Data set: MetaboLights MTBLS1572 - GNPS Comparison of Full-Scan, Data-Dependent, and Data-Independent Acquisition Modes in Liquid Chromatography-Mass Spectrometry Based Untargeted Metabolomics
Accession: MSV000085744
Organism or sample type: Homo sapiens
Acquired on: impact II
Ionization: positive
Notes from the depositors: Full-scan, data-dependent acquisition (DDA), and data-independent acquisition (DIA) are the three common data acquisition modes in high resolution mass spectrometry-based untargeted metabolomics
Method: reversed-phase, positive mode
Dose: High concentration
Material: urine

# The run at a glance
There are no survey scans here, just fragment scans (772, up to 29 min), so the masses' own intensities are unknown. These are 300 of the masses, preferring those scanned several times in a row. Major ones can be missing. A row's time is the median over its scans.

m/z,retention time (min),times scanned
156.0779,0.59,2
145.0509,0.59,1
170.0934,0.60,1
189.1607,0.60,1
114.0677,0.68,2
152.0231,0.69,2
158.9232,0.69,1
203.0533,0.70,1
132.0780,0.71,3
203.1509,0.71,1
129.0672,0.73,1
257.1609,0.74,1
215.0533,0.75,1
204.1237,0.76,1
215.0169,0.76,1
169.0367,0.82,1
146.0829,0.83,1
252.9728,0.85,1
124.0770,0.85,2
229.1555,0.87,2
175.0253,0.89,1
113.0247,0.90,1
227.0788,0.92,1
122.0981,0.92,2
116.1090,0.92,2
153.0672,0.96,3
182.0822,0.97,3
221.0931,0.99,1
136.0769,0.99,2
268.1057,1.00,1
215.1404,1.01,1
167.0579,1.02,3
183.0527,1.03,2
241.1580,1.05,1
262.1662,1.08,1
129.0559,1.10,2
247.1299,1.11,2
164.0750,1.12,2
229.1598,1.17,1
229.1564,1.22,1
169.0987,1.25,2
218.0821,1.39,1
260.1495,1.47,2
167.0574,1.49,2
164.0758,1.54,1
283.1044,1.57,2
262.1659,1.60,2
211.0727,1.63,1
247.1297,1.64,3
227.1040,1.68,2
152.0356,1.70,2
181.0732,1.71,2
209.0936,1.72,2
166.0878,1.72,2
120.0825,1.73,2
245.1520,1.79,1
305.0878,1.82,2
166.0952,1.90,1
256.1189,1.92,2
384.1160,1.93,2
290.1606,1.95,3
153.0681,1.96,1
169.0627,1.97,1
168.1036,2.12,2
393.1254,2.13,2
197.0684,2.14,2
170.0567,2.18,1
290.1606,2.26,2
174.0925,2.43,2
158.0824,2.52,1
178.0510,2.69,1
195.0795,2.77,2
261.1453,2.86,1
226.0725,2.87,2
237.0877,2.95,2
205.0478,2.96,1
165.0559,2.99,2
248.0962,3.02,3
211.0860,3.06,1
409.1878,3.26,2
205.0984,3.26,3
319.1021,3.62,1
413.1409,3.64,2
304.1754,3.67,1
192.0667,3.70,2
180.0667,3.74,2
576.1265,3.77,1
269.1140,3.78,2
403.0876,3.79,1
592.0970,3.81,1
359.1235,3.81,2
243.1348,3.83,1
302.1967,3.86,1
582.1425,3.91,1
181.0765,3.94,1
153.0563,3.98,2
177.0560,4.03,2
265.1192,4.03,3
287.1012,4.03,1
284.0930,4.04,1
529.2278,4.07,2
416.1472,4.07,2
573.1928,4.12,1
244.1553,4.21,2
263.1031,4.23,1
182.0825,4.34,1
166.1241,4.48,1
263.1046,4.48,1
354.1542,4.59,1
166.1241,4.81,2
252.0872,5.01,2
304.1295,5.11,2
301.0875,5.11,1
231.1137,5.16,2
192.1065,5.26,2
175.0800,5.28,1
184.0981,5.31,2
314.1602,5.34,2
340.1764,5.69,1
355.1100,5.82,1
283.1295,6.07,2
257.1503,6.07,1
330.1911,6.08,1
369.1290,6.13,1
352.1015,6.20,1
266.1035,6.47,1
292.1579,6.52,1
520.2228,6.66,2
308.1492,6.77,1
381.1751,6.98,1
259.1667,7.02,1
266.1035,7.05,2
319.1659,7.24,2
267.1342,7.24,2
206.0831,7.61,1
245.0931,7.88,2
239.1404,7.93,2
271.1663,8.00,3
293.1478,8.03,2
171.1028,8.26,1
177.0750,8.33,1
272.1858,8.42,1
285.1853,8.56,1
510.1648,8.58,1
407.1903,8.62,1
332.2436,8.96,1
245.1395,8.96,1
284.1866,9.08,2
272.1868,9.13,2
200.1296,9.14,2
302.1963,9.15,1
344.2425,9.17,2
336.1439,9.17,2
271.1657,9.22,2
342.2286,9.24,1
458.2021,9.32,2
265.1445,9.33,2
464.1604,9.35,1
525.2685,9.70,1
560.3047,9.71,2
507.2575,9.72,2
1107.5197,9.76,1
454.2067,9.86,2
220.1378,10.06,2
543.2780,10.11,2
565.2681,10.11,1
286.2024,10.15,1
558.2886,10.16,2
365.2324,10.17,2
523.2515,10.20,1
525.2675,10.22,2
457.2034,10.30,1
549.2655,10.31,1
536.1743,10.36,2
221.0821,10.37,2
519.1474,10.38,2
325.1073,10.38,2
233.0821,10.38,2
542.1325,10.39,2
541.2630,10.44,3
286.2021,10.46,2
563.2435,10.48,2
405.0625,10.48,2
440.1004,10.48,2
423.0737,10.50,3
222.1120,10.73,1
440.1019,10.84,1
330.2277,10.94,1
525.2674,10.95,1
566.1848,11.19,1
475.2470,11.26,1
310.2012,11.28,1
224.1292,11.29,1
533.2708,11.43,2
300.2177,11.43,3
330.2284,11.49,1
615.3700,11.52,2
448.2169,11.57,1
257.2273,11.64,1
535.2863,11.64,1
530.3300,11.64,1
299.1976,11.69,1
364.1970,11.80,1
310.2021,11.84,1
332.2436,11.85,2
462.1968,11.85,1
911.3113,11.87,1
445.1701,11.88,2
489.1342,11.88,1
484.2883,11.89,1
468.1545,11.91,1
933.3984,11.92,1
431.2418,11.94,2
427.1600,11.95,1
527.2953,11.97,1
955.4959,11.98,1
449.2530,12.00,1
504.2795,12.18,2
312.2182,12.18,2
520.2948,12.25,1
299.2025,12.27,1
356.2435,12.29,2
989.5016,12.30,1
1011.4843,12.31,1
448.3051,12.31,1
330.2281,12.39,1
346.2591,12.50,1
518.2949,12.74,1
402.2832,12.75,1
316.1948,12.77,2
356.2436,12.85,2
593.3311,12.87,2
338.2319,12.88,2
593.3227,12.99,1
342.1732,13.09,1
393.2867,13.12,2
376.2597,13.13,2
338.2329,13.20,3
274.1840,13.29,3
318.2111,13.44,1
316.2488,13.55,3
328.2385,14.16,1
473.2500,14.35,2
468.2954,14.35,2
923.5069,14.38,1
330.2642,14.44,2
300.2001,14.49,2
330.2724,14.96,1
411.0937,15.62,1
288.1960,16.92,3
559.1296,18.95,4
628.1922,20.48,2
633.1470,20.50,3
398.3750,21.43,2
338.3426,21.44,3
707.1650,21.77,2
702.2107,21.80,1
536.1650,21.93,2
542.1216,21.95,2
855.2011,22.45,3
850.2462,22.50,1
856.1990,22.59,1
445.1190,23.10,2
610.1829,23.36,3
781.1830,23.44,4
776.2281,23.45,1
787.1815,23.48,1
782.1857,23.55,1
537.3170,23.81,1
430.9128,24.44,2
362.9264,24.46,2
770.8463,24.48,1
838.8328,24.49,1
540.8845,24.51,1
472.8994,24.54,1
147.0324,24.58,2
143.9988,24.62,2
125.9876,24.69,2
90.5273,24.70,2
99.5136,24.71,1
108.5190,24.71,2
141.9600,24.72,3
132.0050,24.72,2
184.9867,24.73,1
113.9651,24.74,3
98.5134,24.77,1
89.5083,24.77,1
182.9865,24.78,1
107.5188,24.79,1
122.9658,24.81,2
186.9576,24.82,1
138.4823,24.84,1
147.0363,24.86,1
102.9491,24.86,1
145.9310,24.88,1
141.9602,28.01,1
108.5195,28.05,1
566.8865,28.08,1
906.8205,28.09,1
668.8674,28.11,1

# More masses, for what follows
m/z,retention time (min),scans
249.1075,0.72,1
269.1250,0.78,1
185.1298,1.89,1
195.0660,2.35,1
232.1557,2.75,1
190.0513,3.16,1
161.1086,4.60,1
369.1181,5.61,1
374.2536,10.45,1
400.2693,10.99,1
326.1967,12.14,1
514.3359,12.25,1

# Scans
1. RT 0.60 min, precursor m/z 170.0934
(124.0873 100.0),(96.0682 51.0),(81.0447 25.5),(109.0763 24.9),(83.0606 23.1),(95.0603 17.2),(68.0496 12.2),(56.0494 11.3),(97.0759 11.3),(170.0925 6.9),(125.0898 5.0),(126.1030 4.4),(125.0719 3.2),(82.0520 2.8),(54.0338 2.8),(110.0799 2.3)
Likely 1-Methyl-L-histidine, Cn1cnc(CC(N)C(=O)O)c1 (C7H11N3O2, [M+H]+). (p = 0.88).
Peak assignments: 56.0494 C3H6N+ (C4H6N2O2 lost); 68.0496 C4H6N+ (C3H6N2O2 lost); 81.0447 C4H5N2+ from *c1cn(C)cn1; 83.0606 C4H7N2+ from *c1cn(C)cn1; 95.0603 C5H7N2+ from *Cc1cn(C)cn1; 97.0759 C5H9N2+ from *Cc1cn(C)cn1; 109.0763 C6H9N2+ (CH3NO2 lost); 124.0873 C6H10N3+ (CH2O2 lost); 126.1030 C6H12N3+ (CO2 lost); 170.0925 C7H12N3O2+ precursor
Possible structures for C7H11N3O2 [M+H]+ (probability): 1-Methyl-L-histidine, Cn1cnc(CC(N)C(=O)O)c1, p=88%; other, p=12%

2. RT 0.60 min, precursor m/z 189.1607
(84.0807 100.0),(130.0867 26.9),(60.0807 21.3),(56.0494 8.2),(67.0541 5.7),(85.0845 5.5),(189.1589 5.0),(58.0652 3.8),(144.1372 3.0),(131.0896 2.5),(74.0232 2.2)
[M+H]+, C9H20N2O2, C[N+](C)(C)CCCCC(N)C(=O)[O-], Nepsilon,nepsilon,nepsilon-trimethyllysine [level 2].
Peak assignments: 56.0494 C3H6N+ (C6H15NO2 lost); 60.0807 C3H10N+ protonated trimethylamine; 67.0541 C5H7+; 74.0232 C2H4NO2+ (C7H17N lost); 84.0807 C5H10N+ (C4H11NO2 lost); 130.0867 C6H12NO2+ (C3H9N lost); 144.1372 C8H18NO+ (CH3NO lost); 189.1589 C9H21N2O2+ precursor

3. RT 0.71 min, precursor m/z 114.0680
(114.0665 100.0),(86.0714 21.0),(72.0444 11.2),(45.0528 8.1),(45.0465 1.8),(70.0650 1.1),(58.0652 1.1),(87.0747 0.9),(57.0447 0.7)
Tentatively Creatinine, CN1CC(=O)NC1=N (C4H7N3O, [M+H]+). (p = 0.56).
Peak assignments: 58.0652 C3H8N+ (CN2O lost); 72.0444 C3H6NO+ (CH2N2 lost); 86.0714 C3H8N3+ (CO lost); 114.0665 C4H8N3O+ precursor
Possible structures for C4H7N3O [M+H]+ (probability): Creatinine, CN1CC(=O)NC1=N, p=56%; other, p=44%

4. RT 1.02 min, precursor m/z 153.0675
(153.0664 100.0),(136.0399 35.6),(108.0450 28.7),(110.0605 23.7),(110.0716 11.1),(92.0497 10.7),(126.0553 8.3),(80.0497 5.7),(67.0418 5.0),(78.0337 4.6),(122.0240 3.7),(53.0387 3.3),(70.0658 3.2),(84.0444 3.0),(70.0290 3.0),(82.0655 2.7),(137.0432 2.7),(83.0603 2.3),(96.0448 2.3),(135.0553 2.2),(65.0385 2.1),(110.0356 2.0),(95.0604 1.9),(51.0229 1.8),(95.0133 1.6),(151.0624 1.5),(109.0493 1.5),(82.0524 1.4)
C7H8N2O2, [M+H]+: N1-Methyl-2-pyridone-5-carboxamide or an isomer (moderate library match). Cn1cc(C(=N)O)ccc1=O.
Peak assignments: 51.0229 C4H3+ (C3H6N2O2 lost); 53.0387 C4H5+ (C3H4N2O2 lost); 65.0385 C5H5+ (C2H4N2O2 lost); 70.0290 C3H4NO+ (C4H5NO lost); 78.0337 C5H4N+ (C2H5NO2 lost); 80.0497 C5H6N+ (C2H3NO2 lost); 82.0655 C5H8N+ (C2HNO2 lost); 84.0444 C4H6NO+ (C3H3NO lost); 92.0497 C6H6N+ (CH3NO2 lost); 108.0450 C6H6NO+ (CH3NO lost); 110.0605 C6H8NO+ (HNCO lost); 122.0240 C6H4NO2+ (CH5N lost); 135.0553 C7H7N2O+ (H2O lost); 136.0399 C7H6NO2+ (NH3 lost)

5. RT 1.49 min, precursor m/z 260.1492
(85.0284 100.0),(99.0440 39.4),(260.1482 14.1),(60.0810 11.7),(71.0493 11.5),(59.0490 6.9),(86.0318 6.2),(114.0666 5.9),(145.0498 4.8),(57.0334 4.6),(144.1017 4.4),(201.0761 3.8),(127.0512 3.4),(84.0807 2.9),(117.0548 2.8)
Fragments are those of a acylcarnitine. Mass fits CAR 5:1;O, C12H21NO5, as [M+H]+. Only the carbons, unsaturation and extra oxygens of the chain are known.
Peak assignments: 57.0334 C3H5O+; 59.0490 C3H7O+; 60.0810 C3H10N+; 71.0493 C4H7O+ (C8H15NO4 lost); 85.0284 C4H5O2+ (C8H17NO3 lost); 99.0440 C5H7O2+ (C7H15NO3 lost); 144.1017 C7H14NO2+ (C5H8O3 lost); 145.0498 C6H9O4+ (C6H13NO lost); 260.1482 C12H22NO5+ precursor

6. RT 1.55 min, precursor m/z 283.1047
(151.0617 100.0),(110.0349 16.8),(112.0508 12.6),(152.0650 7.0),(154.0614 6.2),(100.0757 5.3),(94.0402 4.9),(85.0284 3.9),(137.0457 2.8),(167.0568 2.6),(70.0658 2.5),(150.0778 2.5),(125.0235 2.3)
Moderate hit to 1-Methylinosine, n1(C2OC(CO)C(O)C2O)cnc2c(=O)n(C)cnc21; C11H14N4O5 as [M+H]+. The formula is firmer than the structure.
Peak assignments: 94.0402 C4H4N3+ (C7H11NO5 lost); 110.0349 C4H4N3O+ (C7H11NO4 lost); 112.0508 C4H6N3O+ (C7H9NO4 lost); 151.0617 C6H7N4O+ (C5H8O4 lost)

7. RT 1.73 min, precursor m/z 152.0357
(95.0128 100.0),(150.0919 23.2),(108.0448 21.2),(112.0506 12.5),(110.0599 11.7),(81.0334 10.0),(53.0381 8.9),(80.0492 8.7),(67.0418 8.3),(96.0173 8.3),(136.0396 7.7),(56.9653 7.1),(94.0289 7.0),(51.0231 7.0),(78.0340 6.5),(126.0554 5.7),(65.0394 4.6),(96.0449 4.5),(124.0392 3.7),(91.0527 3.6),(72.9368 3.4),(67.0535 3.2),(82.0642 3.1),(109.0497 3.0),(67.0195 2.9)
Tentatively N-(2-furoyl)glycine, O=C(O)CNC(=O)c1ccco1 (C7H7NO4, [M+H-H2O]+). Another ion of the same compound would help confirm this. (p = 0.51).
Peak assignments: 51.0231 C4H3+ (C3H3NO3 lost); 53.0381 C4H5+ (C3HNO3 lost); 65.0394 C5H5+ (C2HNO3 lost); 78.0340 C5H4N+ (C2H2O3 lost); 80.0492 C5H6N+ (C2O3 lost); 81.0334 C5H5O+ (C2HNO2 lost); 94.0289 C5H4NO+ (C2H2O2 lost); 95.0128 C5H3O2+ (C2H3NO lost); 96.0449 C5H6NO+ (C2O2 lost); 108.0448 C6H6NO+ (CO2 lost)

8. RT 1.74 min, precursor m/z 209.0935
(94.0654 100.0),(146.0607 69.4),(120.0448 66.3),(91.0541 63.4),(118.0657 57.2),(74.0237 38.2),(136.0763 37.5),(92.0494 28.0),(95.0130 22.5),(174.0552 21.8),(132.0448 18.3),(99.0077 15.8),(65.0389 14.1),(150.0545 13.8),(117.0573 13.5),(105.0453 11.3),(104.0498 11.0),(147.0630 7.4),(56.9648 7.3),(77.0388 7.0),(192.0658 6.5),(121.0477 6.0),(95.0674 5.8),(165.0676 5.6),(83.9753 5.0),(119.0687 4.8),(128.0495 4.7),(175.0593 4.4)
Level 2: Kynurenine | C10H12N2O3 | [M+H]+ | Nc1ccccc1C(=O)CC(N)C(=O)O.
Peak assignments: 65.0389 C5H5+ (C5H8N2O3 lost); 74.0237 C2H4NO2+ (C8H9NO lost); 77.0388 C6H5+ phenyl; 91.0541 C7H7+ (C3H6N2O3 lost); 92.0494 C6H6N+ from *c1ccccc1N; 94.0654 C6H8N+ from *c1ccccc1N; 99.0077 C4H3O3+ (C6H10N2 lost); 104.0498 C7H6N+ (C3H7NO3 lost); 118.0657 C8H8N+ (C2H5NO3 lost); 120.0448 C7H6NO+ from *C(=O)c1ccccc1N; 128.0495 C9H6N+; 132.0448 C8H6NO+ (C2H7NO2 lost); 136.0763 C8H10NO+ from *CC(=O)c1ccccc1N; 146.0607 C9H8NO+ (CH5NO2 lost); 150.0545 C8H8NO2+ (C2H5NO lost); 174.0552 C10H8NO2+ (H2O + NH3 lost); 192.0658 C10H10NO3+ (NH3 lost)

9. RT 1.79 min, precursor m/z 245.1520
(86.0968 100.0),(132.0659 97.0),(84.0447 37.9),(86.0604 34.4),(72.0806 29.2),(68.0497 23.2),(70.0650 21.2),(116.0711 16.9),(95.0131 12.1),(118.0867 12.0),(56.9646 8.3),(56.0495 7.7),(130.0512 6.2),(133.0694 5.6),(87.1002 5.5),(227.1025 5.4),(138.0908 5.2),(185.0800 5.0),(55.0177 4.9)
[M+H]+ of C11H20N2O4; a weak lead is CC(C)CC(N)C(=O)N1CC(O)CC1C(=O)O or something close to it. (p = 0.65).
Peak assignments: 55.0177 C3H3O+ (C8H18N2O3 lost); 56.0495 C3H6N+ (C8H15NO4 lost); 68.0497 C4H6N+ (C7H15NO4 lost); 70.0650 C4H8N+ (C7H13NO4 lost); 72.0806 C4H10N+ (C7H11NO4 lost); 84.0447 C4H6NO+ (C7H15NO3 lost); 86.0604 C4H8NO+ (C7H13NO3 lost); 86.0968 C5H12N+ (C6H9NO4 lost); 95.0131 C5H3O2+; 116.0711 C5H10NO2+ (C6H11NO2 lost); 118.0867 C5H12NO2+ (C6H9NO2 lost); 130.0512 C5H8NO3+ (C6H13NO lost); 132.0659 C5H10NO3+ (C6H11NO lost); 138.0908 C8H12NO+ (C3H9NO3 lost); 185.0800 C9H13O4+ (C2H8N2 lost)

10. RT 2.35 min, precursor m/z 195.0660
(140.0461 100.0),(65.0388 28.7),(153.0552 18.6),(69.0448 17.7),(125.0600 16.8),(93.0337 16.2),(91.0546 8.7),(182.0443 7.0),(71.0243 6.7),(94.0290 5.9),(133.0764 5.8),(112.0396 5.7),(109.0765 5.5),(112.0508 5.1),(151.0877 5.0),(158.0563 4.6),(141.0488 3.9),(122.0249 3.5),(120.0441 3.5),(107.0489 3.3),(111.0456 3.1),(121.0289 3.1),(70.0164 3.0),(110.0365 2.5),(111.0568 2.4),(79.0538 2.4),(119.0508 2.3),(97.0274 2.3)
[M+H]+ of C10H10O4; a weak lead is Vanillin acetate, COc1cc(C=O)ccc1OC(C)=O or something close to it. (p = 0.52).
Peak assignments: 65.0388 C5H5+ (C5H6O4 lost); 91.0546 C7H7+ (C3H4O4 lost); 93.0337 C6H5O+ (C4H6O3 lost); 125.0600 C7H9O2+ (C3H2O2 lost); 153.0552 C8H9O3+ (C2H2O lost)
Possible structures for C10H10O4 [M+H]+ (probability): Vanillin acetate, COc1cc(C=O)ccc1OC(C)=O, p=19%; other, p=81%

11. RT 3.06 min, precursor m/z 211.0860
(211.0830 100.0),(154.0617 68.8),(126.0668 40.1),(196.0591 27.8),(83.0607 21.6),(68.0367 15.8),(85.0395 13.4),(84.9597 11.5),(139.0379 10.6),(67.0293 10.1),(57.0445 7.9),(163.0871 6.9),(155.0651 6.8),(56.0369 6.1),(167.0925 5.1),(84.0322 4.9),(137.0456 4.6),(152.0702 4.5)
Likely 1,3,7-trimethyluric acid, Cn1c(=O)c2c(nc(O)n2C)n(C)c1=O (C8H10N4O3, [M+H]+). (p = 0.84).
Peak assignments: 57.0445 C2H5N2+ (C6H6N2O3 lost); 67.0293 C3H3N2+ (C5H8N2O3 lost); 83.0607 C4H7N2+ (C4H4N2O3 lost); 85.0395 C3H5N2O+ (C5H6N2O2 lost); 126.0668 C5H8N3O+ (C3H3NO2 lost); 137.0456 C5H5N4O+ (C3H6O2 lost); 154.0617 C6H8N3O2+ (C2H3NO lost); 167.0925 C7H11N4O+ (CO2 lost); 211.0830 C8H11N4O3+ precursor
Possible structures for C8H10N4O3 [M+H]+ (probability): 1,3,7-trimethyluric acid, Cn1c(=O)c2c(nc(O)n2C)n(C)c1=O, p=84%; other, p=16%

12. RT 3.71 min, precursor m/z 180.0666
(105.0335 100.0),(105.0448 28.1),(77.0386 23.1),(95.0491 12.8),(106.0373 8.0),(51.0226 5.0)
Hippuric acid, C9H9NO3, [M+H]+, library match (level 2). SMILES O=C(O)CNC(=O)c1ccccc1.
Peak assignments: 51.0226 C4H3+ (C5H7NO3 lost); 77.0386 C6H5+ phenyl; 95.0491 C6H7O+ (C3H3NO2 lost); 105.0335 C7H5O+ benzoyl

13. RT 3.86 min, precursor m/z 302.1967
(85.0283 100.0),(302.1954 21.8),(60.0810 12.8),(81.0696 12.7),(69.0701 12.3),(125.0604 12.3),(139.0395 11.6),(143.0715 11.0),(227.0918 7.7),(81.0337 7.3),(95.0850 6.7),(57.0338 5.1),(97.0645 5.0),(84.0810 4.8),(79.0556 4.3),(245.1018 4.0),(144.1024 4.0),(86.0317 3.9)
acylcarnitine; CAR 8:1;O; C15H27NO5; [M+H]+.
Peak assignments: 57.0338 C3H5O+; 60.0810 C3H10N+; 69.0701 C5H9+; 79.0556 C6H7+; 81.0337 C5H5O+; 81.0696 C6H9+; 84.0810 C5H10N+; 85.0283 C4H5O2+; 95.0850 C7H11+; 97.0645 C6H9O+; 125.0604 C7H9O2+ (C8H19NO3 lost); 139.0395 C7H7O3+; 143.0715 C7H11O3+ (C8H17NO2 lost); 302.1954 C15H28NO5+ precursor

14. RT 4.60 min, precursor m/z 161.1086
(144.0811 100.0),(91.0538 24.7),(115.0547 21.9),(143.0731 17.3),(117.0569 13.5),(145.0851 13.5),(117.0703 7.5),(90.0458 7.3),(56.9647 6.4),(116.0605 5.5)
Level 3: C10H12N2 | [M+H]+ | Tryptamine or isomer | NCCc1c[nH]c2ccccc12 Alternative with the same formula: Anatabine (C1=CCC(c2cccnc2)NC1).
Peak assignments: 91.0538 C7H7+ (C3H6N2 lost); 115.0547 C9H7+ (CH6N2 lost); 117.0703 C9H9+ (CH4N2 lost); 144.0811 C10H10N+ (NH3 lost)

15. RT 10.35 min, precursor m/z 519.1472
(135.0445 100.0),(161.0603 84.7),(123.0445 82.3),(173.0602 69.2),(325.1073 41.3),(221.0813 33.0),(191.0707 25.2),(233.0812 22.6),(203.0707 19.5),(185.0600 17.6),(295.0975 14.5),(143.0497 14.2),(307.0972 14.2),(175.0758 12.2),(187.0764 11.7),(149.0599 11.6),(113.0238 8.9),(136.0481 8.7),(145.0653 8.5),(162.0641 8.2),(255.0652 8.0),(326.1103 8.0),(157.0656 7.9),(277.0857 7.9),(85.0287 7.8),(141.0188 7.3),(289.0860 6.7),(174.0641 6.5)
[M+H]+ of C25H26O12; a weak lead is O=C(O)C1OC(Oc2ccc(C3OCC4C(c5ccc6c(c5)OCO6)OCC34)cc2O)C(O)C(O)C1O or something close to it. (p = 0.50).
Peak assignments: 85.0287 C4H5O2+; 113.0238 C5H5O3+; 123.0445 C7H7O2+; 135.0445 C8H7O2+; 141.0188 C6H5O4+; 143.0497 C10H7O+; 145.0653 C10H9O+; 149.0599 C9H9O2+; 157.0656 C11H9O+; 161.0603 C10H9O2+; 173.0602 C11H9O2+; 175.0758 C11H11O2+; 185.0600 C12H9O2+; 187.0764 C12H11O2+; 191.0707 C11H11O3+; 203.0707 C12H11O3+; 221.0813 C12H13O4+; 233.0812 C13H13O4+; 255.0652 C15H11O4+; 277.0857 C18H13O3+; 289.0860 C19H13O3+; 295.0975 C18H15O4+; 307.0972 C19H15O4+; 325.1073 C19H17O5+ (C6H10O7 lost)
Possible structures for C25H26O12 [M+H]+ (probability): O=C(O)C1OC(Oc2ccc(C3OCC4C(c5ccc6c(c5)OCO6)OCC34)cc2O)C(O)C(O)C1O, p=36%; O=C(O)C1OC(Oc2cc(C3OCC4C(c5ccc6c(c5)OCO6)OCC34)ccc2O)C(O)C(O)C1O, p=8%; other, p=56%

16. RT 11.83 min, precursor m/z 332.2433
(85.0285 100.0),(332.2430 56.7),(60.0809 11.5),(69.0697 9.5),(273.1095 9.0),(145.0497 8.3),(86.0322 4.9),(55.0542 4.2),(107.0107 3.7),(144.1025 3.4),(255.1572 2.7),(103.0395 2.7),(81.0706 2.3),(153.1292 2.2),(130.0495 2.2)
CAR 10:0;O, C17H33NO5, [M+H]+; acylcarnitine by its class-specific fragments.
Peak assignments: 55.0542 C4H7+; 60.0809 C3H10N+; 69.0697 C5H9+; 85.0285 C4H5O2+; 145.0497 C6H9O4+ (C11H25NO lost); 332.2430 C17H34NO5+ precursor

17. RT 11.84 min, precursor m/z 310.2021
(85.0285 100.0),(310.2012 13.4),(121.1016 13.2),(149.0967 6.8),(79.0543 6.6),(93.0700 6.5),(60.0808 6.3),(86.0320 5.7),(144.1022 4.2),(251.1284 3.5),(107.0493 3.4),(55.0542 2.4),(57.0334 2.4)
CAR 10:3, C17H27NO4, [M+H]+; acylcarnitine by its class-specific fragments.
Peak assignments: 60.0808 C3H10N+; 79.0543 C6H7+; 85.0285 C4H5O2+; 93.0700 C7H9+; 121.1016 C9H13+ (C8H15NO4 lost); 144.1022 C7H14NO2+ (C10H14O2 lost); 149.0967 C10H13O+ (C7H15NO3 lost); 310.2012 C17H28NO4+ precursor

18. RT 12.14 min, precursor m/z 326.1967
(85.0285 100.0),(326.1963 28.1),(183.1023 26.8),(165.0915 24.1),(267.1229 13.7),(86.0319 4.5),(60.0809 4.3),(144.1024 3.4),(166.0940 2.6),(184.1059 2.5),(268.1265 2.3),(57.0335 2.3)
[M+H]+ of CAR 10:3;O, C17H27NO5 (rule-based lipid annotation).
Peak assignments: 60.0809 C3H10N+; 85.0285 C4H5O2+; 165.0915 C10H13O2+ (C7H15NO3 lost); 183.1023 C10H15O3+ (C7H13NO2 lost); 267.1229 C14H19O5+ (C3H9N lost); 326.1963 C17H28NO5+ precursor

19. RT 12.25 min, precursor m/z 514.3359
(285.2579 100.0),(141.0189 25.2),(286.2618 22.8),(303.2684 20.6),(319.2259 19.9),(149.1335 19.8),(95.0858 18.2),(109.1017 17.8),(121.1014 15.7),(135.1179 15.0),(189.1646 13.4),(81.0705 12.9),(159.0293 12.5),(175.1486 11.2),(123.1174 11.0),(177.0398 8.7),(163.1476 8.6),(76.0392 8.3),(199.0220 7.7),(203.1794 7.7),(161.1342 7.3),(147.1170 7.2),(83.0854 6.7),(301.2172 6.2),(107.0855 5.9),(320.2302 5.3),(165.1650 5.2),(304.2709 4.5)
[M+NH4]+ of C27H44O8; a weak lead is Pregnanediol glucuronide, CC(O)C1CCC2C3CCC4CC(OC5OC(C(=O)O)C(O)C(O)C5O)CCC4(C)C3CCC12C or something close to it. (p = 0.56).
Peak assignments: 81.0705 C6H9+; 83.0854 C6H11+; 95.0858 C7H11+; 107.0855 C8H11+; 109.1017 C8H13+; 121.1014 C9H13+; 123.1174 C9H15+; 135.1179 C10H15+; 141.0189 C6H5O4+; 147.1170 C11H15+; 149.1335 C11H17+; 159.0293 C6H7O5+; 161.1342 C12H17+; 163.1476 C12H19+; 165.1650 C12H21+; 175.1486 C13H19+; 177.0398 C6H9O6+; 189.1646 C14H21+; 199.0220 C8H7O6+; 203.1794 C15H23+; 285.2579 C21H33+; 303.2684 C21H35O+; 319.2259 C20H31O3+ (C7H17NO5 lost)

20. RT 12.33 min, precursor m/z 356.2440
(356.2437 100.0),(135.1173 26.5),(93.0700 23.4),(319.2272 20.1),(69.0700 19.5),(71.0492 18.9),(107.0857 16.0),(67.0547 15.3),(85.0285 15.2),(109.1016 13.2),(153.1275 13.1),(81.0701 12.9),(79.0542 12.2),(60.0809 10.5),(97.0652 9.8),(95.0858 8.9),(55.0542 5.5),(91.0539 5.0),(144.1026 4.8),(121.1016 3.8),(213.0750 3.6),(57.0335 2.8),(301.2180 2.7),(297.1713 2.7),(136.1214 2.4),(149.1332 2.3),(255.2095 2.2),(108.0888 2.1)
acylcarnitine; CAR 12:2;O; C19H33NO5; [M+H]+.
Peak assignments: 55.0542 C4H7+; 57.0335 C3H5O+; 60.0809 C3H10N+; 67.0547 C5H7+; 69.0700 C5H9+; 71.0492 C4H7O+; 79.0542 C6H7+; 81.0701 C6H9+; 85.0285 C4H5O2+; 91.0539 C7H7+; 93.0700 C7H9+; 95.0858 C7H11+; 97.0652 C6H9O+; 107.0857 C8H11+; 109.1016 C8H13+; 121.1016 C9H13+; 135.1173 C10H15+; 144.1026 C7H14NO2+; 149.1332 C11H17+; 153.1275 C10H17O+; 213.0750 C10H13O5+ (C9H21N lost); 297.1713 C16H25O5+ (C3H9N lost); 356.2437 C19H34NO5+ precursor

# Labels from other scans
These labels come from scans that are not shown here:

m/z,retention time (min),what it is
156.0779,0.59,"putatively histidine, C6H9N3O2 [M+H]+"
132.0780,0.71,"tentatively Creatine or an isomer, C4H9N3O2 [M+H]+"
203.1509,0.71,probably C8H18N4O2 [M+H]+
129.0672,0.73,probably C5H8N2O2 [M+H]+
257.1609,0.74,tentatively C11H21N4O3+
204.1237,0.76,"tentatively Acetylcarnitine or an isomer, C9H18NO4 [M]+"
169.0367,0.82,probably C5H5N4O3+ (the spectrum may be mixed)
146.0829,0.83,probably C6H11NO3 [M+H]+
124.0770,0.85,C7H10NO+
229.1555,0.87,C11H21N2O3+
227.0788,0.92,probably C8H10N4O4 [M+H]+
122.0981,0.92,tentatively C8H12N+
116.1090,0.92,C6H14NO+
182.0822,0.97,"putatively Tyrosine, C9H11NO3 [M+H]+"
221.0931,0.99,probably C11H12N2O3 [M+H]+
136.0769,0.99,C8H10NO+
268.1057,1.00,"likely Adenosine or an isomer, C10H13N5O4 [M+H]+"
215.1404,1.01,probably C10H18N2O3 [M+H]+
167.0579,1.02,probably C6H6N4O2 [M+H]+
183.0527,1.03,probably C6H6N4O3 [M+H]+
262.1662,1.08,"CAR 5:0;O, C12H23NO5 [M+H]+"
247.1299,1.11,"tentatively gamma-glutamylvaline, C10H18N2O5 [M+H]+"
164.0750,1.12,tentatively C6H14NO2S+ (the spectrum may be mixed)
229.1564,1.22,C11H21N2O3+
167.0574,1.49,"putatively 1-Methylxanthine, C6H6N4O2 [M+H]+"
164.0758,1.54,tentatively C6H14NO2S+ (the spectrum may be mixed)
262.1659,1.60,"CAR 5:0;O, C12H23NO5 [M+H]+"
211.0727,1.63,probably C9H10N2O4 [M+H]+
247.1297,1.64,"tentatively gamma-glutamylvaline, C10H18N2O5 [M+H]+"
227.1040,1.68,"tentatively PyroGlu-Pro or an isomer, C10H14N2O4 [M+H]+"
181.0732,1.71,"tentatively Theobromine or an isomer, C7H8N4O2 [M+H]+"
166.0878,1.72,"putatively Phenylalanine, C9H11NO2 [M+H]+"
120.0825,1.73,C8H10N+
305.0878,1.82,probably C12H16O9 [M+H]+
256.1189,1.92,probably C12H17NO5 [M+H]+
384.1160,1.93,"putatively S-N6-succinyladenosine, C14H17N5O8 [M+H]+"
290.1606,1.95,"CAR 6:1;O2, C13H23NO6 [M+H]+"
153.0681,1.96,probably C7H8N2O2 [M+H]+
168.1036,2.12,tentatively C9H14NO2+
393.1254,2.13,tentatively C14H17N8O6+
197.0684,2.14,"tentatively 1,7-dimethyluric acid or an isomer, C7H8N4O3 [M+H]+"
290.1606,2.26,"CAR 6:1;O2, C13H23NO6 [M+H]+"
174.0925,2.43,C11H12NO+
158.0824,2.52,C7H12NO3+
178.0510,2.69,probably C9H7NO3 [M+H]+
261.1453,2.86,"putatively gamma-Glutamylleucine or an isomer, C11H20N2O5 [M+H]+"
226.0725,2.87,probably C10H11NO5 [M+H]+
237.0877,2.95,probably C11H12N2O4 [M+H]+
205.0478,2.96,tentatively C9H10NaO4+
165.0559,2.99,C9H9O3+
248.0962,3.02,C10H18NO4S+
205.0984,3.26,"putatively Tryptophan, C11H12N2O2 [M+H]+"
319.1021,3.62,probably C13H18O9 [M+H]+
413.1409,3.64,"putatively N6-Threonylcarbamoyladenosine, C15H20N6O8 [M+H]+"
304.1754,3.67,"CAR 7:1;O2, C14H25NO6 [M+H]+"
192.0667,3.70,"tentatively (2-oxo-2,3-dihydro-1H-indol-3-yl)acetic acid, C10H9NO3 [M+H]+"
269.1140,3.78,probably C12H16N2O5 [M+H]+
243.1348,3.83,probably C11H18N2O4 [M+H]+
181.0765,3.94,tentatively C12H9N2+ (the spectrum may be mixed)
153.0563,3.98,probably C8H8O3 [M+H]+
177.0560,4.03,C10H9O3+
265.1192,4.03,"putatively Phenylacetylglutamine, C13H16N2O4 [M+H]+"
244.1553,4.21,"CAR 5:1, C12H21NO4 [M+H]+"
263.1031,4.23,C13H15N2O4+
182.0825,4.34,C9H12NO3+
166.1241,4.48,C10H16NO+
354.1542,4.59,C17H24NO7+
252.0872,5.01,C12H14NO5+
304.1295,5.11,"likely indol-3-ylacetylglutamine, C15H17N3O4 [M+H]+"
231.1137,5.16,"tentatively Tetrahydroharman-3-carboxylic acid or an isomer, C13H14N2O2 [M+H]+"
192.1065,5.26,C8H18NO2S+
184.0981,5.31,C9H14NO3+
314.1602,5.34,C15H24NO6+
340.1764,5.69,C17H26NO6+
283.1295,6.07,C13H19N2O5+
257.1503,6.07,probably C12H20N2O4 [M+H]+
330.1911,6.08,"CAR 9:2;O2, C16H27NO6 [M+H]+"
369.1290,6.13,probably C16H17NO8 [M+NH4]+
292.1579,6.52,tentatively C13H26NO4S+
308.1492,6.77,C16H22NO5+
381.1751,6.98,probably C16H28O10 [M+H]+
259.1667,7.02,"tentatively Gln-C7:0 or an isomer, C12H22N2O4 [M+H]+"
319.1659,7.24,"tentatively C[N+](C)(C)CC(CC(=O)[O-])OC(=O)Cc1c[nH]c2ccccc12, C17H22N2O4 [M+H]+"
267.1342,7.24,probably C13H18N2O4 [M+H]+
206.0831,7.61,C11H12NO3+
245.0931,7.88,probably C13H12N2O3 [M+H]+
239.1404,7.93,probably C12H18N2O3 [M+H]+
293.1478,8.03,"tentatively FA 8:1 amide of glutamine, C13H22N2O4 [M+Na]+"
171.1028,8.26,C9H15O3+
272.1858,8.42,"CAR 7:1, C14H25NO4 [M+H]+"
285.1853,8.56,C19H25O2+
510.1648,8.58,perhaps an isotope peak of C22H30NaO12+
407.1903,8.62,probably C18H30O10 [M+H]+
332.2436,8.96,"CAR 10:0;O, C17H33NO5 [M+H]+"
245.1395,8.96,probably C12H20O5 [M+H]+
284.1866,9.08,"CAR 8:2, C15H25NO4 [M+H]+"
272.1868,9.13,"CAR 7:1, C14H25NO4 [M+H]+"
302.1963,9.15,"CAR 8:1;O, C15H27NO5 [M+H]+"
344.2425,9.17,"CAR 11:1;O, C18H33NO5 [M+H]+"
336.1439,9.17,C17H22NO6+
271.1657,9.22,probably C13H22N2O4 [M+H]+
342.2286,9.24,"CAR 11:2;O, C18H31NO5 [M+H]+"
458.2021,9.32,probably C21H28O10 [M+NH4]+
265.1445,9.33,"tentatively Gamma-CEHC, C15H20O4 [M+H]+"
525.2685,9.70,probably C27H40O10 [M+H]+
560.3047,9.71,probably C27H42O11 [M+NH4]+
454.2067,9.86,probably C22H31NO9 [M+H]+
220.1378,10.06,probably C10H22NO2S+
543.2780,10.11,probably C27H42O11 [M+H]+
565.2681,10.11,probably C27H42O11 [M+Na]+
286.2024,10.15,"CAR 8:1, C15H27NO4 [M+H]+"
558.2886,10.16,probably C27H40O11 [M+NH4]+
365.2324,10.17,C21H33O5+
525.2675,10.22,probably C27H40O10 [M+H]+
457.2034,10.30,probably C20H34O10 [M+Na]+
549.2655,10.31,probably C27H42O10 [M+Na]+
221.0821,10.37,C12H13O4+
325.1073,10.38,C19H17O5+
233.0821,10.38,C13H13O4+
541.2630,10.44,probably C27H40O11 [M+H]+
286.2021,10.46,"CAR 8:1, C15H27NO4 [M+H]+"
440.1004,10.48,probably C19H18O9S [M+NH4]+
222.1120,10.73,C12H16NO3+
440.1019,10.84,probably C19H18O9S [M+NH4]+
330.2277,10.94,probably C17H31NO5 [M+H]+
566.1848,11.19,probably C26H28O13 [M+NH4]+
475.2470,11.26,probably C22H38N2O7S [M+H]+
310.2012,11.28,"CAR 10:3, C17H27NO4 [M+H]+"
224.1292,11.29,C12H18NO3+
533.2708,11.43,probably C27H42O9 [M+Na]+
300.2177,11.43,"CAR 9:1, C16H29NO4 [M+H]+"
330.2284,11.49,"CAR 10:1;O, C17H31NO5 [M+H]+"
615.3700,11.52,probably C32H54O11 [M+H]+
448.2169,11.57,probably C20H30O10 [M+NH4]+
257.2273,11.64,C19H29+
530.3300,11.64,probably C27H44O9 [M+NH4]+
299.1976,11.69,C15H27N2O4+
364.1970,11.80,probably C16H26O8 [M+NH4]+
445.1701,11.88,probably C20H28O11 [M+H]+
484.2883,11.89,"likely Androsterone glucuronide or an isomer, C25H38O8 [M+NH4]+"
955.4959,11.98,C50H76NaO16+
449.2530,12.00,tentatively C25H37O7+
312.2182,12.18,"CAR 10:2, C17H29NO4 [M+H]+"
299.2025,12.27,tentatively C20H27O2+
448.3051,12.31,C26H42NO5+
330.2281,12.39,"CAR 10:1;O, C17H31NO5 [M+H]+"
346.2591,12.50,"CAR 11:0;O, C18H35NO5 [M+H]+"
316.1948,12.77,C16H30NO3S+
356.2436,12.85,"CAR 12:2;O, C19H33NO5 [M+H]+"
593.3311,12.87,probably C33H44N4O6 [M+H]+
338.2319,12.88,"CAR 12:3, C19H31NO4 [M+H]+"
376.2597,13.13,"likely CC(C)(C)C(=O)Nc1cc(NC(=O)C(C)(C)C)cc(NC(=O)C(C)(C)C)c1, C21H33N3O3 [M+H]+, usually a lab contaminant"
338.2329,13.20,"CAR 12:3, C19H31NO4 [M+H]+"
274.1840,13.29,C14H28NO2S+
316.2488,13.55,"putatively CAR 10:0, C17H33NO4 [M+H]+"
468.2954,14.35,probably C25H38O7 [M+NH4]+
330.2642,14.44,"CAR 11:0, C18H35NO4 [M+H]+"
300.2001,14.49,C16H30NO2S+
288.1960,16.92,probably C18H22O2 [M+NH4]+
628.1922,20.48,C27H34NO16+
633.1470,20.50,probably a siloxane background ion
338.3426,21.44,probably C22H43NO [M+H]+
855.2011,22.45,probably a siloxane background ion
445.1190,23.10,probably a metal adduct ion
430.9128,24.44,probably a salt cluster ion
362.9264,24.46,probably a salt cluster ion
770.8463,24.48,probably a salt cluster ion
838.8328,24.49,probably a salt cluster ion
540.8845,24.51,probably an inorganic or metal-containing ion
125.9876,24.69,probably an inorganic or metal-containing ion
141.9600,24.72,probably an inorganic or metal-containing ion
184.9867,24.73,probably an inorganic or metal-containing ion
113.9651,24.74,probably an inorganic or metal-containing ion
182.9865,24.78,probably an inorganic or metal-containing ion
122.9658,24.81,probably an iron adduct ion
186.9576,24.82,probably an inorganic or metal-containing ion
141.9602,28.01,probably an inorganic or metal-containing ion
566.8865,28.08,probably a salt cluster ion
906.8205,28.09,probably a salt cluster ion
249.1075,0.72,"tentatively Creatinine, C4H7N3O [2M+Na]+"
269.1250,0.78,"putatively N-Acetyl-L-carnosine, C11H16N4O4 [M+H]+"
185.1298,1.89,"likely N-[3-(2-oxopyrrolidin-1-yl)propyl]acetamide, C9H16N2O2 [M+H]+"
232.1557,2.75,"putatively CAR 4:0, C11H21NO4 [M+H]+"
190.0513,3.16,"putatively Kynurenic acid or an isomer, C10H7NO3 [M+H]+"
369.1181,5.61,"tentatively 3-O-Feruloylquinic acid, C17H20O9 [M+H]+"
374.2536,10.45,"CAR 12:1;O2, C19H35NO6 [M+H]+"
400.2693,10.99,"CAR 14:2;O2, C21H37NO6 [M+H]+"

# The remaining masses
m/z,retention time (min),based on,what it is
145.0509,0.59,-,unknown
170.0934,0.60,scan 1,"likely 1-Methyl-L-histidine, C7H11N3O2 [M+H]+"
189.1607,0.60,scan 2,"putatively Nepsilon,nepsilon,nepsilon-trimethyllysine, C9H20N2O2 [M+H]+"
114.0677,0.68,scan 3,"tentatively Creatinine, C4H7N3O [M+H]+"
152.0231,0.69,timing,probably [M+K]+ of the molecule that gives 114.0677 (tentatively Creatinine)
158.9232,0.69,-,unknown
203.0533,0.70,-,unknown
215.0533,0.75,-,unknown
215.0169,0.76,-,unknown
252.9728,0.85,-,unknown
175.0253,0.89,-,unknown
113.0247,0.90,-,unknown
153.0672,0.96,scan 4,"tentatively N1-Methyl-2-pyridone-5-carboxamide or an isomer, C7H8N2O2 [M+H]+"
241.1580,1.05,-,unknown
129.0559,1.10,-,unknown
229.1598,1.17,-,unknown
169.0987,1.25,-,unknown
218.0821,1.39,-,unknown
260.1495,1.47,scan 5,"CAR 5:1;O, C12H21NO5 [M+H]+"
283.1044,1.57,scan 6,"tentatively 1-Methylinosine or an isomer, C11H14N4O5 [M+H]+"
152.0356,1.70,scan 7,"tentatively N-(2-furoyl)glycine, C7H7NO4 [M+H-H2O]+"
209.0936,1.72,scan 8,"putatively Kynurenine, C10H12N2O3 [M+H]+"
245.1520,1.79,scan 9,"tentatively CC(C)CC(N)C(=O)N1CC(O)CC1C(=O)O or an isomer, C11H20N2O4 [M+H]+"
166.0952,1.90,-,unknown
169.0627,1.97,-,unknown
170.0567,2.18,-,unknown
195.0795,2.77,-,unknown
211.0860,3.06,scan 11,"likely 1,3,7-trimethyluric acid, C8H10N4O3 [M+H]+"
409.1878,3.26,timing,probably [2M+H]+ of the molecule that gives 205.0984 (putatively Tryptophan)
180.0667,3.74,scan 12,"putatively Hippuric acid, C9H9NO3 [M+H]+"
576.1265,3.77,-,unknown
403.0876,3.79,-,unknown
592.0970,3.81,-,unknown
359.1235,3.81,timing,probably [2M+H]+ of the molecule that gives 180.0667 (putatively Hippuric acid)
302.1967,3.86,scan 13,"CAR 8:1;O, C15H27NO5 [M+H]+"
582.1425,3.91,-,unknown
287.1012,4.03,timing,probably [M+Na]+ of the molecule that gives 265.1192 (putatively Phenylacetylglutamine)
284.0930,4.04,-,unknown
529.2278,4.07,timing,probably [2M+H]+ of the molecule that gives 265.1192 (putatively Phenylacetylglutamine)
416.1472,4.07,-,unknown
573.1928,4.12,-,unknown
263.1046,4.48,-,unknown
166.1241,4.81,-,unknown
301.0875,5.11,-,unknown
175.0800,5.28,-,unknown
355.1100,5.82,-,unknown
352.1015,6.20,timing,probably [M+H]+ of the molecule that gives 369.1290 (C16H17NO8)
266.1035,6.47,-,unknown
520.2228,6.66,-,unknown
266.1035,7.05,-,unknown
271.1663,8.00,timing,probably [M+H]+ of the molecule that gives 293.1478 (tentatively FA 8:1 amide of glutamine)
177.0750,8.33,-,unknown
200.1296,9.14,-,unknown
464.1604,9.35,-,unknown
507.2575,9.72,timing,probably [M+H-H2O]+ of the molecule that gives 525.2685 (C27H40O10)
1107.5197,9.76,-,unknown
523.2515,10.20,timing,probably [M+H-H2O]+ of the molecule that gives 558.2886 (C27H40O11)
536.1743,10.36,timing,probably [M+NH4]+ of the molecule that gives 519.1474 (C25H26O12)
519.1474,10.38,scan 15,"tentatively O=C(O)C1OC(Oc2ccc(C3OCC4C(c5ccc6c(c5)OCO6)OCC34)cc2O)C(O)C(O)C1O or an isomer, C25H26O12 [M+H]+"
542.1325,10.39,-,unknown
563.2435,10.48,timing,probably [M+Na]+ of the molecule that gives 541.2630 (C27H40O11)
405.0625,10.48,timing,probably [M+H-H2O]+ of the molecule that gives 440.1004 (C19H18O9S)
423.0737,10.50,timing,probably [M+H]+ of the molecule that gives 440.1004 (C19H18O9S)
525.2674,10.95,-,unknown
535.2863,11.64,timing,probably [M+Na]+ of the molecule that gives 530.3300 (C27H44O9)
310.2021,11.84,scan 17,"CAR 10:3, C17H27NO4 [M+H]+"
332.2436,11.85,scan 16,"CAR 10:0;O, C17H33NO5 [M+H]+"
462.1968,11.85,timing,probably [M+NH4]+ of the molecule that gives 445.1701 (C20H28O11)
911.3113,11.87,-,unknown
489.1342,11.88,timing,probably [M+2Na-H]+ of the molecule that gives 445.1701 (C20H28O11)
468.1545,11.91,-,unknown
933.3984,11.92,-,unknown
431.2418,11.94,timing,probably [M+H-2H2O]+ of the molecule that gives 484.2883 (likely Androsterone glucuronide or an isomer)
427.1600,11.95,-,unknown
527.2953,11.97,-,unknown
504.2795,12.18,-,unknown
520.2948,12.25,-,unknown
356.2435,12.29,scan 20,"CAR 12:2;O, C19H33NO5 [M+H]+"
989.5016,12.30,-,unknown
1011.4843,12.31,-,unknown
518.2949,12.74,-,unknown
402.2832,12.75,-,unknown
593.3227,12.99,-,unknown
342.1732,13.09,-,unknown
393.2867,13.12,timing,"probably [M+NH4]+ of the molecule that gives 376.2597 (C21H33N3O3), usually a lab contaminant"
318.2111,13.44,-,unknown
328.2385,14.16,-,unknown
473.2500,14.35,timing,probably [M+Na]+ of the molecule that gives 468.2954 (C25H38O7)
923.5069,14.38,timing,probably [2M+Na]+ of the molecule that gives 468.2954 (C25H38O7)
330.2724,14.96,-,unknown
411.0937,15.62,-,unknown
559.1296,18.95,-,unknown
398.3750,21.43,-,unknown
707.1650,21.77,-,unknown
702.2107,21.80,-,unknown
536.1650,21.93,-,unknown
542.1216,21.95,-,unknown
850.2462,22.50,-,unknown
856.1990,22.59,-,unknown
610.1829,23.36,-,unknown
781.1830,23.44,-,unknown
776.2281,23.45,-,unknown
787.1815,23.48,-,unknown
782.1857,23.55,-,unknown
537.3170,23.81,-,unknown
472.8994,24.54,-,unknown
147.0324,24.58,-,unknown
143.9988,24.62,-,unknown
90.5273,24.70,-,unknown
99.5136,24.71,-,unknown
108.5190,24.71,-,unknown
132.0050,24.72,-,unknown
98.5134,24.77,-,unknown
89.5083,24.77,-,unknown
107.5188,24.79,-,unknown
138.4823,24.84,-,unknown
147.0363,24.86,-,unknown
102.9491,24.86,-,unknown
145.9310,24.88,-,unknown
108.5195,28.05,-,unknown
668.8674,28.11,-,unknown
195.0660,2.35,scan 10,"tentatively Vanillin acetate or an isomer, C10H10O4 [M+H]+"
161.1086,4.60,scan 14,"tentatively Tryptamine or an isomer, C10H12N2 [M+H]+"
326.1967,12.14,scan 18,"CAR 10:3;O, C17H27NO5 [M+H]+"
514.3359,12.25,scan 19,"tentatively Pregnanediol glucuronide or an isomer, C27H44O8 [M+NH4]+"

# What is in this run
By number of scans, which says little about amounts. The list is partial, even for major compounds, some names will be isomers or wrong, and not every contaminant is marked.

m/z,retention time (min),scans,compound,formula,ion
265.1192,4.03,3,putatively Phenylacetylglutamine,C13H16N2O4,[M+H]+
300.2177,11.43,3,CAR 9:1,C16H29NO4,[M+H]+
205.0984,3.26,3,putatively Tryptophan,C11H12N2O2,[M+H]+
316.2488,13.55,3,putatively CAR 10:0,C17H33NO4,[M+H]+
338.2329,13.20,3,CAR 12:3,C19H31NO4,[M+H]+
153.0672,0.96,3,tentatively N1-Methyl-2-pyridone-5-carboxamide or an isomer,C7H8N2O2,[M+H]+
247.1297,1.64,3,tentatively gamma-glutamylvaline,C10H18N2O5,[M+H]+
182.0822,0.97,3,putatively Tyrosine,C9H11NO3,[M+H]+
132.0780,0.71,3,tentatively Creatine or an isomer,C4H9N3O2,[M+H]+
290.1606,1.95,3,CAR 6:1;O2,C13H23NO6,[M+H]+
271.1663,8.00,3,tentatively FA 8:1 amide of glutamine,C13H22N2O4,probably [M+H]+
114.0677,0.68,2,tentatively Creatinine,C4H7N3O,[M+H]+
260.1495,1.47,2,CAR 5:1;O,C12H21NO5,[M+H]+
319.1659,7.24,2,tentatively C[N+](C)(C)CC(CC(=O)[O-])OC(=O)Cc1c[nH]c2ccccc12,C17H22N2O4,[M+H]+
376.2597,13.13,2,"likely CC(C)(C)C(=O)Nc1cc(NC(=O)C(C)(C)C)cc(NC(=O)C(C)(C)C)c1, usually a lab contaminant",C21H33N3O3,[M+H]+
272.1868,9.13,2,CAR 7:1,C14H25NO4,[M+H]+
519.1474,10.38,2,tentatively O=C(O)C1OC(Oc2ccc(C3OCC4C(c5ccc6c(c5)OCO6)OCC34)cc2O)C(O)C(O)C1O or an isomer,C25H26O12,[M+H]+
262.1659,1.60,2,CAR 5:0;O,C12H23NO5,[M+H]+
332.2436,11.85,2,CAR 10:0;O,C17H33NO5,[M+H]+
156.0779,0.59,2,putatively histidine,C6H9N3O2,[M+H]+
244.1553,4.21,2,CAR 5:1,C12H21NO4,[M+H]+
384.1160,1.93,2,putatively S-N6-succinyladenosine,C14H17N5O8,[M+H]+
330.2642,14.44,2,CAR 11:0,C18H35NO4,[M+H]+
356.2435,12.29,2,CAR 12:2;O,C19H33NO5,[M+H]+
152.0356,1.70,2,tentatively N-(2-furoyl)glycine,C7H7NO4,[M+H-H2O]+
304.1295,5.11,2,likely indol-3-ylacetylglutamine,C15H17N3O4,[M+H]+
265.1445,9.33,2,tentatively Gamma-CEHC,C15H20O4,[M+H]+
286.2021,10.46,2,CAR 8:1,C15H27NO4,[M+H]+
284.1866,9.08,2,CAR 8:2,C15H25NO4,[M+H]+
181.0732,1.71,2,tentatively Theobromine or an isomer,C7H8N4O2,[M+H]+
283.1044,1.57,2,tentatively 1-Methylinosine or an isomer,C11H14N4O5,[M+H]+
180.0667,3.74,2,putatively Hippuric acid,C9H9NO3,[M+H]+
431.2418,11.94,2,likely Androsterone glucuronide or an isomer,C25H38O8,probably [M+H-2H2O]+
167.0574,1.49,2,putatively 1-Methylxanthine,C6H6N4O2,[M+H]+
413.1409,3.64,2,putatively N6-Threonylcarbamoyladenosine,C15H20N6O8,[M+H]+
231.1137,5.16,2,tentatively Tetrahydroharman-3-carboxylic acid or an isomer,C13H14N2O2,[M+H]+
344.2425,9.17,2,CAR 11:1;O,C18H33NO5,[M+H]+
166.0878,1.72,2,putatively Phenylalanine,C9H11NO2,[M+H]+
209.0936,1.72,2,putatively Kynurenine,C10H12N2O3,[M+H]+
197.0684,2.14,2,"tentatively 1,7-dimethyluric acid or an isomer",C7H8N4O3,[M+H]+
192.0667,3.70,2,"tentatively (2-oxo-2,3-dihydro-1H-indol-3-yl)acetic acid",C10H9NO3,[M+H]+
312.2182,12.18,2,CAR 10:2,C17H29NO4,[M+H]+
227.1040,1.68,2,tentatively PyroGlu-Pro or an isomer,C10H14N2O4,[M+H]+
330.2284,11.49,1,CAR 10:1;O,C17H31NO5,[M+H]+
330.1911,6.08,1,CAR 9:2;O2,C16H27NO6,[M+H]+
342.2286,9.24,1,CAR 11:2;O,C18H31NO5,[M+H]+
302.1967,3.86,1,CAR 8:1;O,C15H27NO5,[M+H]+
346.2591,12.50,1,CAR 11:0;O,C18H35NO5,[M+H]+
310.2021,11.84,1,CAR 10:3,C17H27NO4,[M+H]+
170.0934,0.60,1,likely 1-Methyl-L-histidine,C7H11N3O2,[M+H]+
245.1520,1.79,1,tentatively CC(C)CC(N)C(=O)N1CC(O)CC1C(=O)O or an isomer,C11H20N2O4,[M+H]+
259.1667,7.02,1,tentatively Gln-C7:0 or an isomer,C12H22N2O4,[M+H]+
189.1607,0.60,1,"putatively Nepsilon,nepsilon,nepsilon-trimethyllysine",C9H20N2O2,[M+H]+
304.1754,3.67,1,CAR 7:1;O2,C14H25NO6,[M+H]+
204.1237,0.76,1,tentatively Acetylcarnitine or an isomer,C9H18NO4,[M]+
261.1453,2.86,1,putatively gamma-Glutamylleucine or an isomer,C11H20N2O5,[M+H]+
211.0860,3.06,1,"likely 1,3,7-trimethyluric acid",C8H10N4O3,[M+H]+
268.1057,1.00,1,likely Adenosine or an isomer,C10H13N5O4,[M+H]+
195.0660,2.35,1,tentatively Vanillin acetate or an isomer,C10H10O4,[M+H]+
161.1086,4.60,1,tentatively Tryptamine or an isomer,C10H12N2,[M+H]+
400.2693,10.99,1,CAR 14:2;O2,C21H37NO6,[M+H]+
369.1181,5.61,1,tentatively 3-O-Feruloylquinic acid,C17H20O9,[M+H]+
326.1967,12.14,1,CAR 10:3;O,C17H27NO5,[M+H]+
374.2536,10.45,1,CAR 12:1;O2,C19H35NO6,[M+H]+
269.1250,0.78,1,putatively N-Acetyl-L-carnosine,C11H16N4O4,[M+H]+
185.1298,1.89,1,likely N-[3-(2-oxopyrrolidin-1-yl)propyl]acetamide,C9H16N2O2,[M+H]+
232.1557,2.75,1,putatively CAR 4:0,C11H21NO4,[M+H]+
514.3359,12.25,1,tentatively Pregnanediol glucuronide or an isomer,C27H44O8,[M+NH4]+
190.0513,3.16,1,putatively Kynurenic acid or an isomer,C10H7NO3,[M+H]+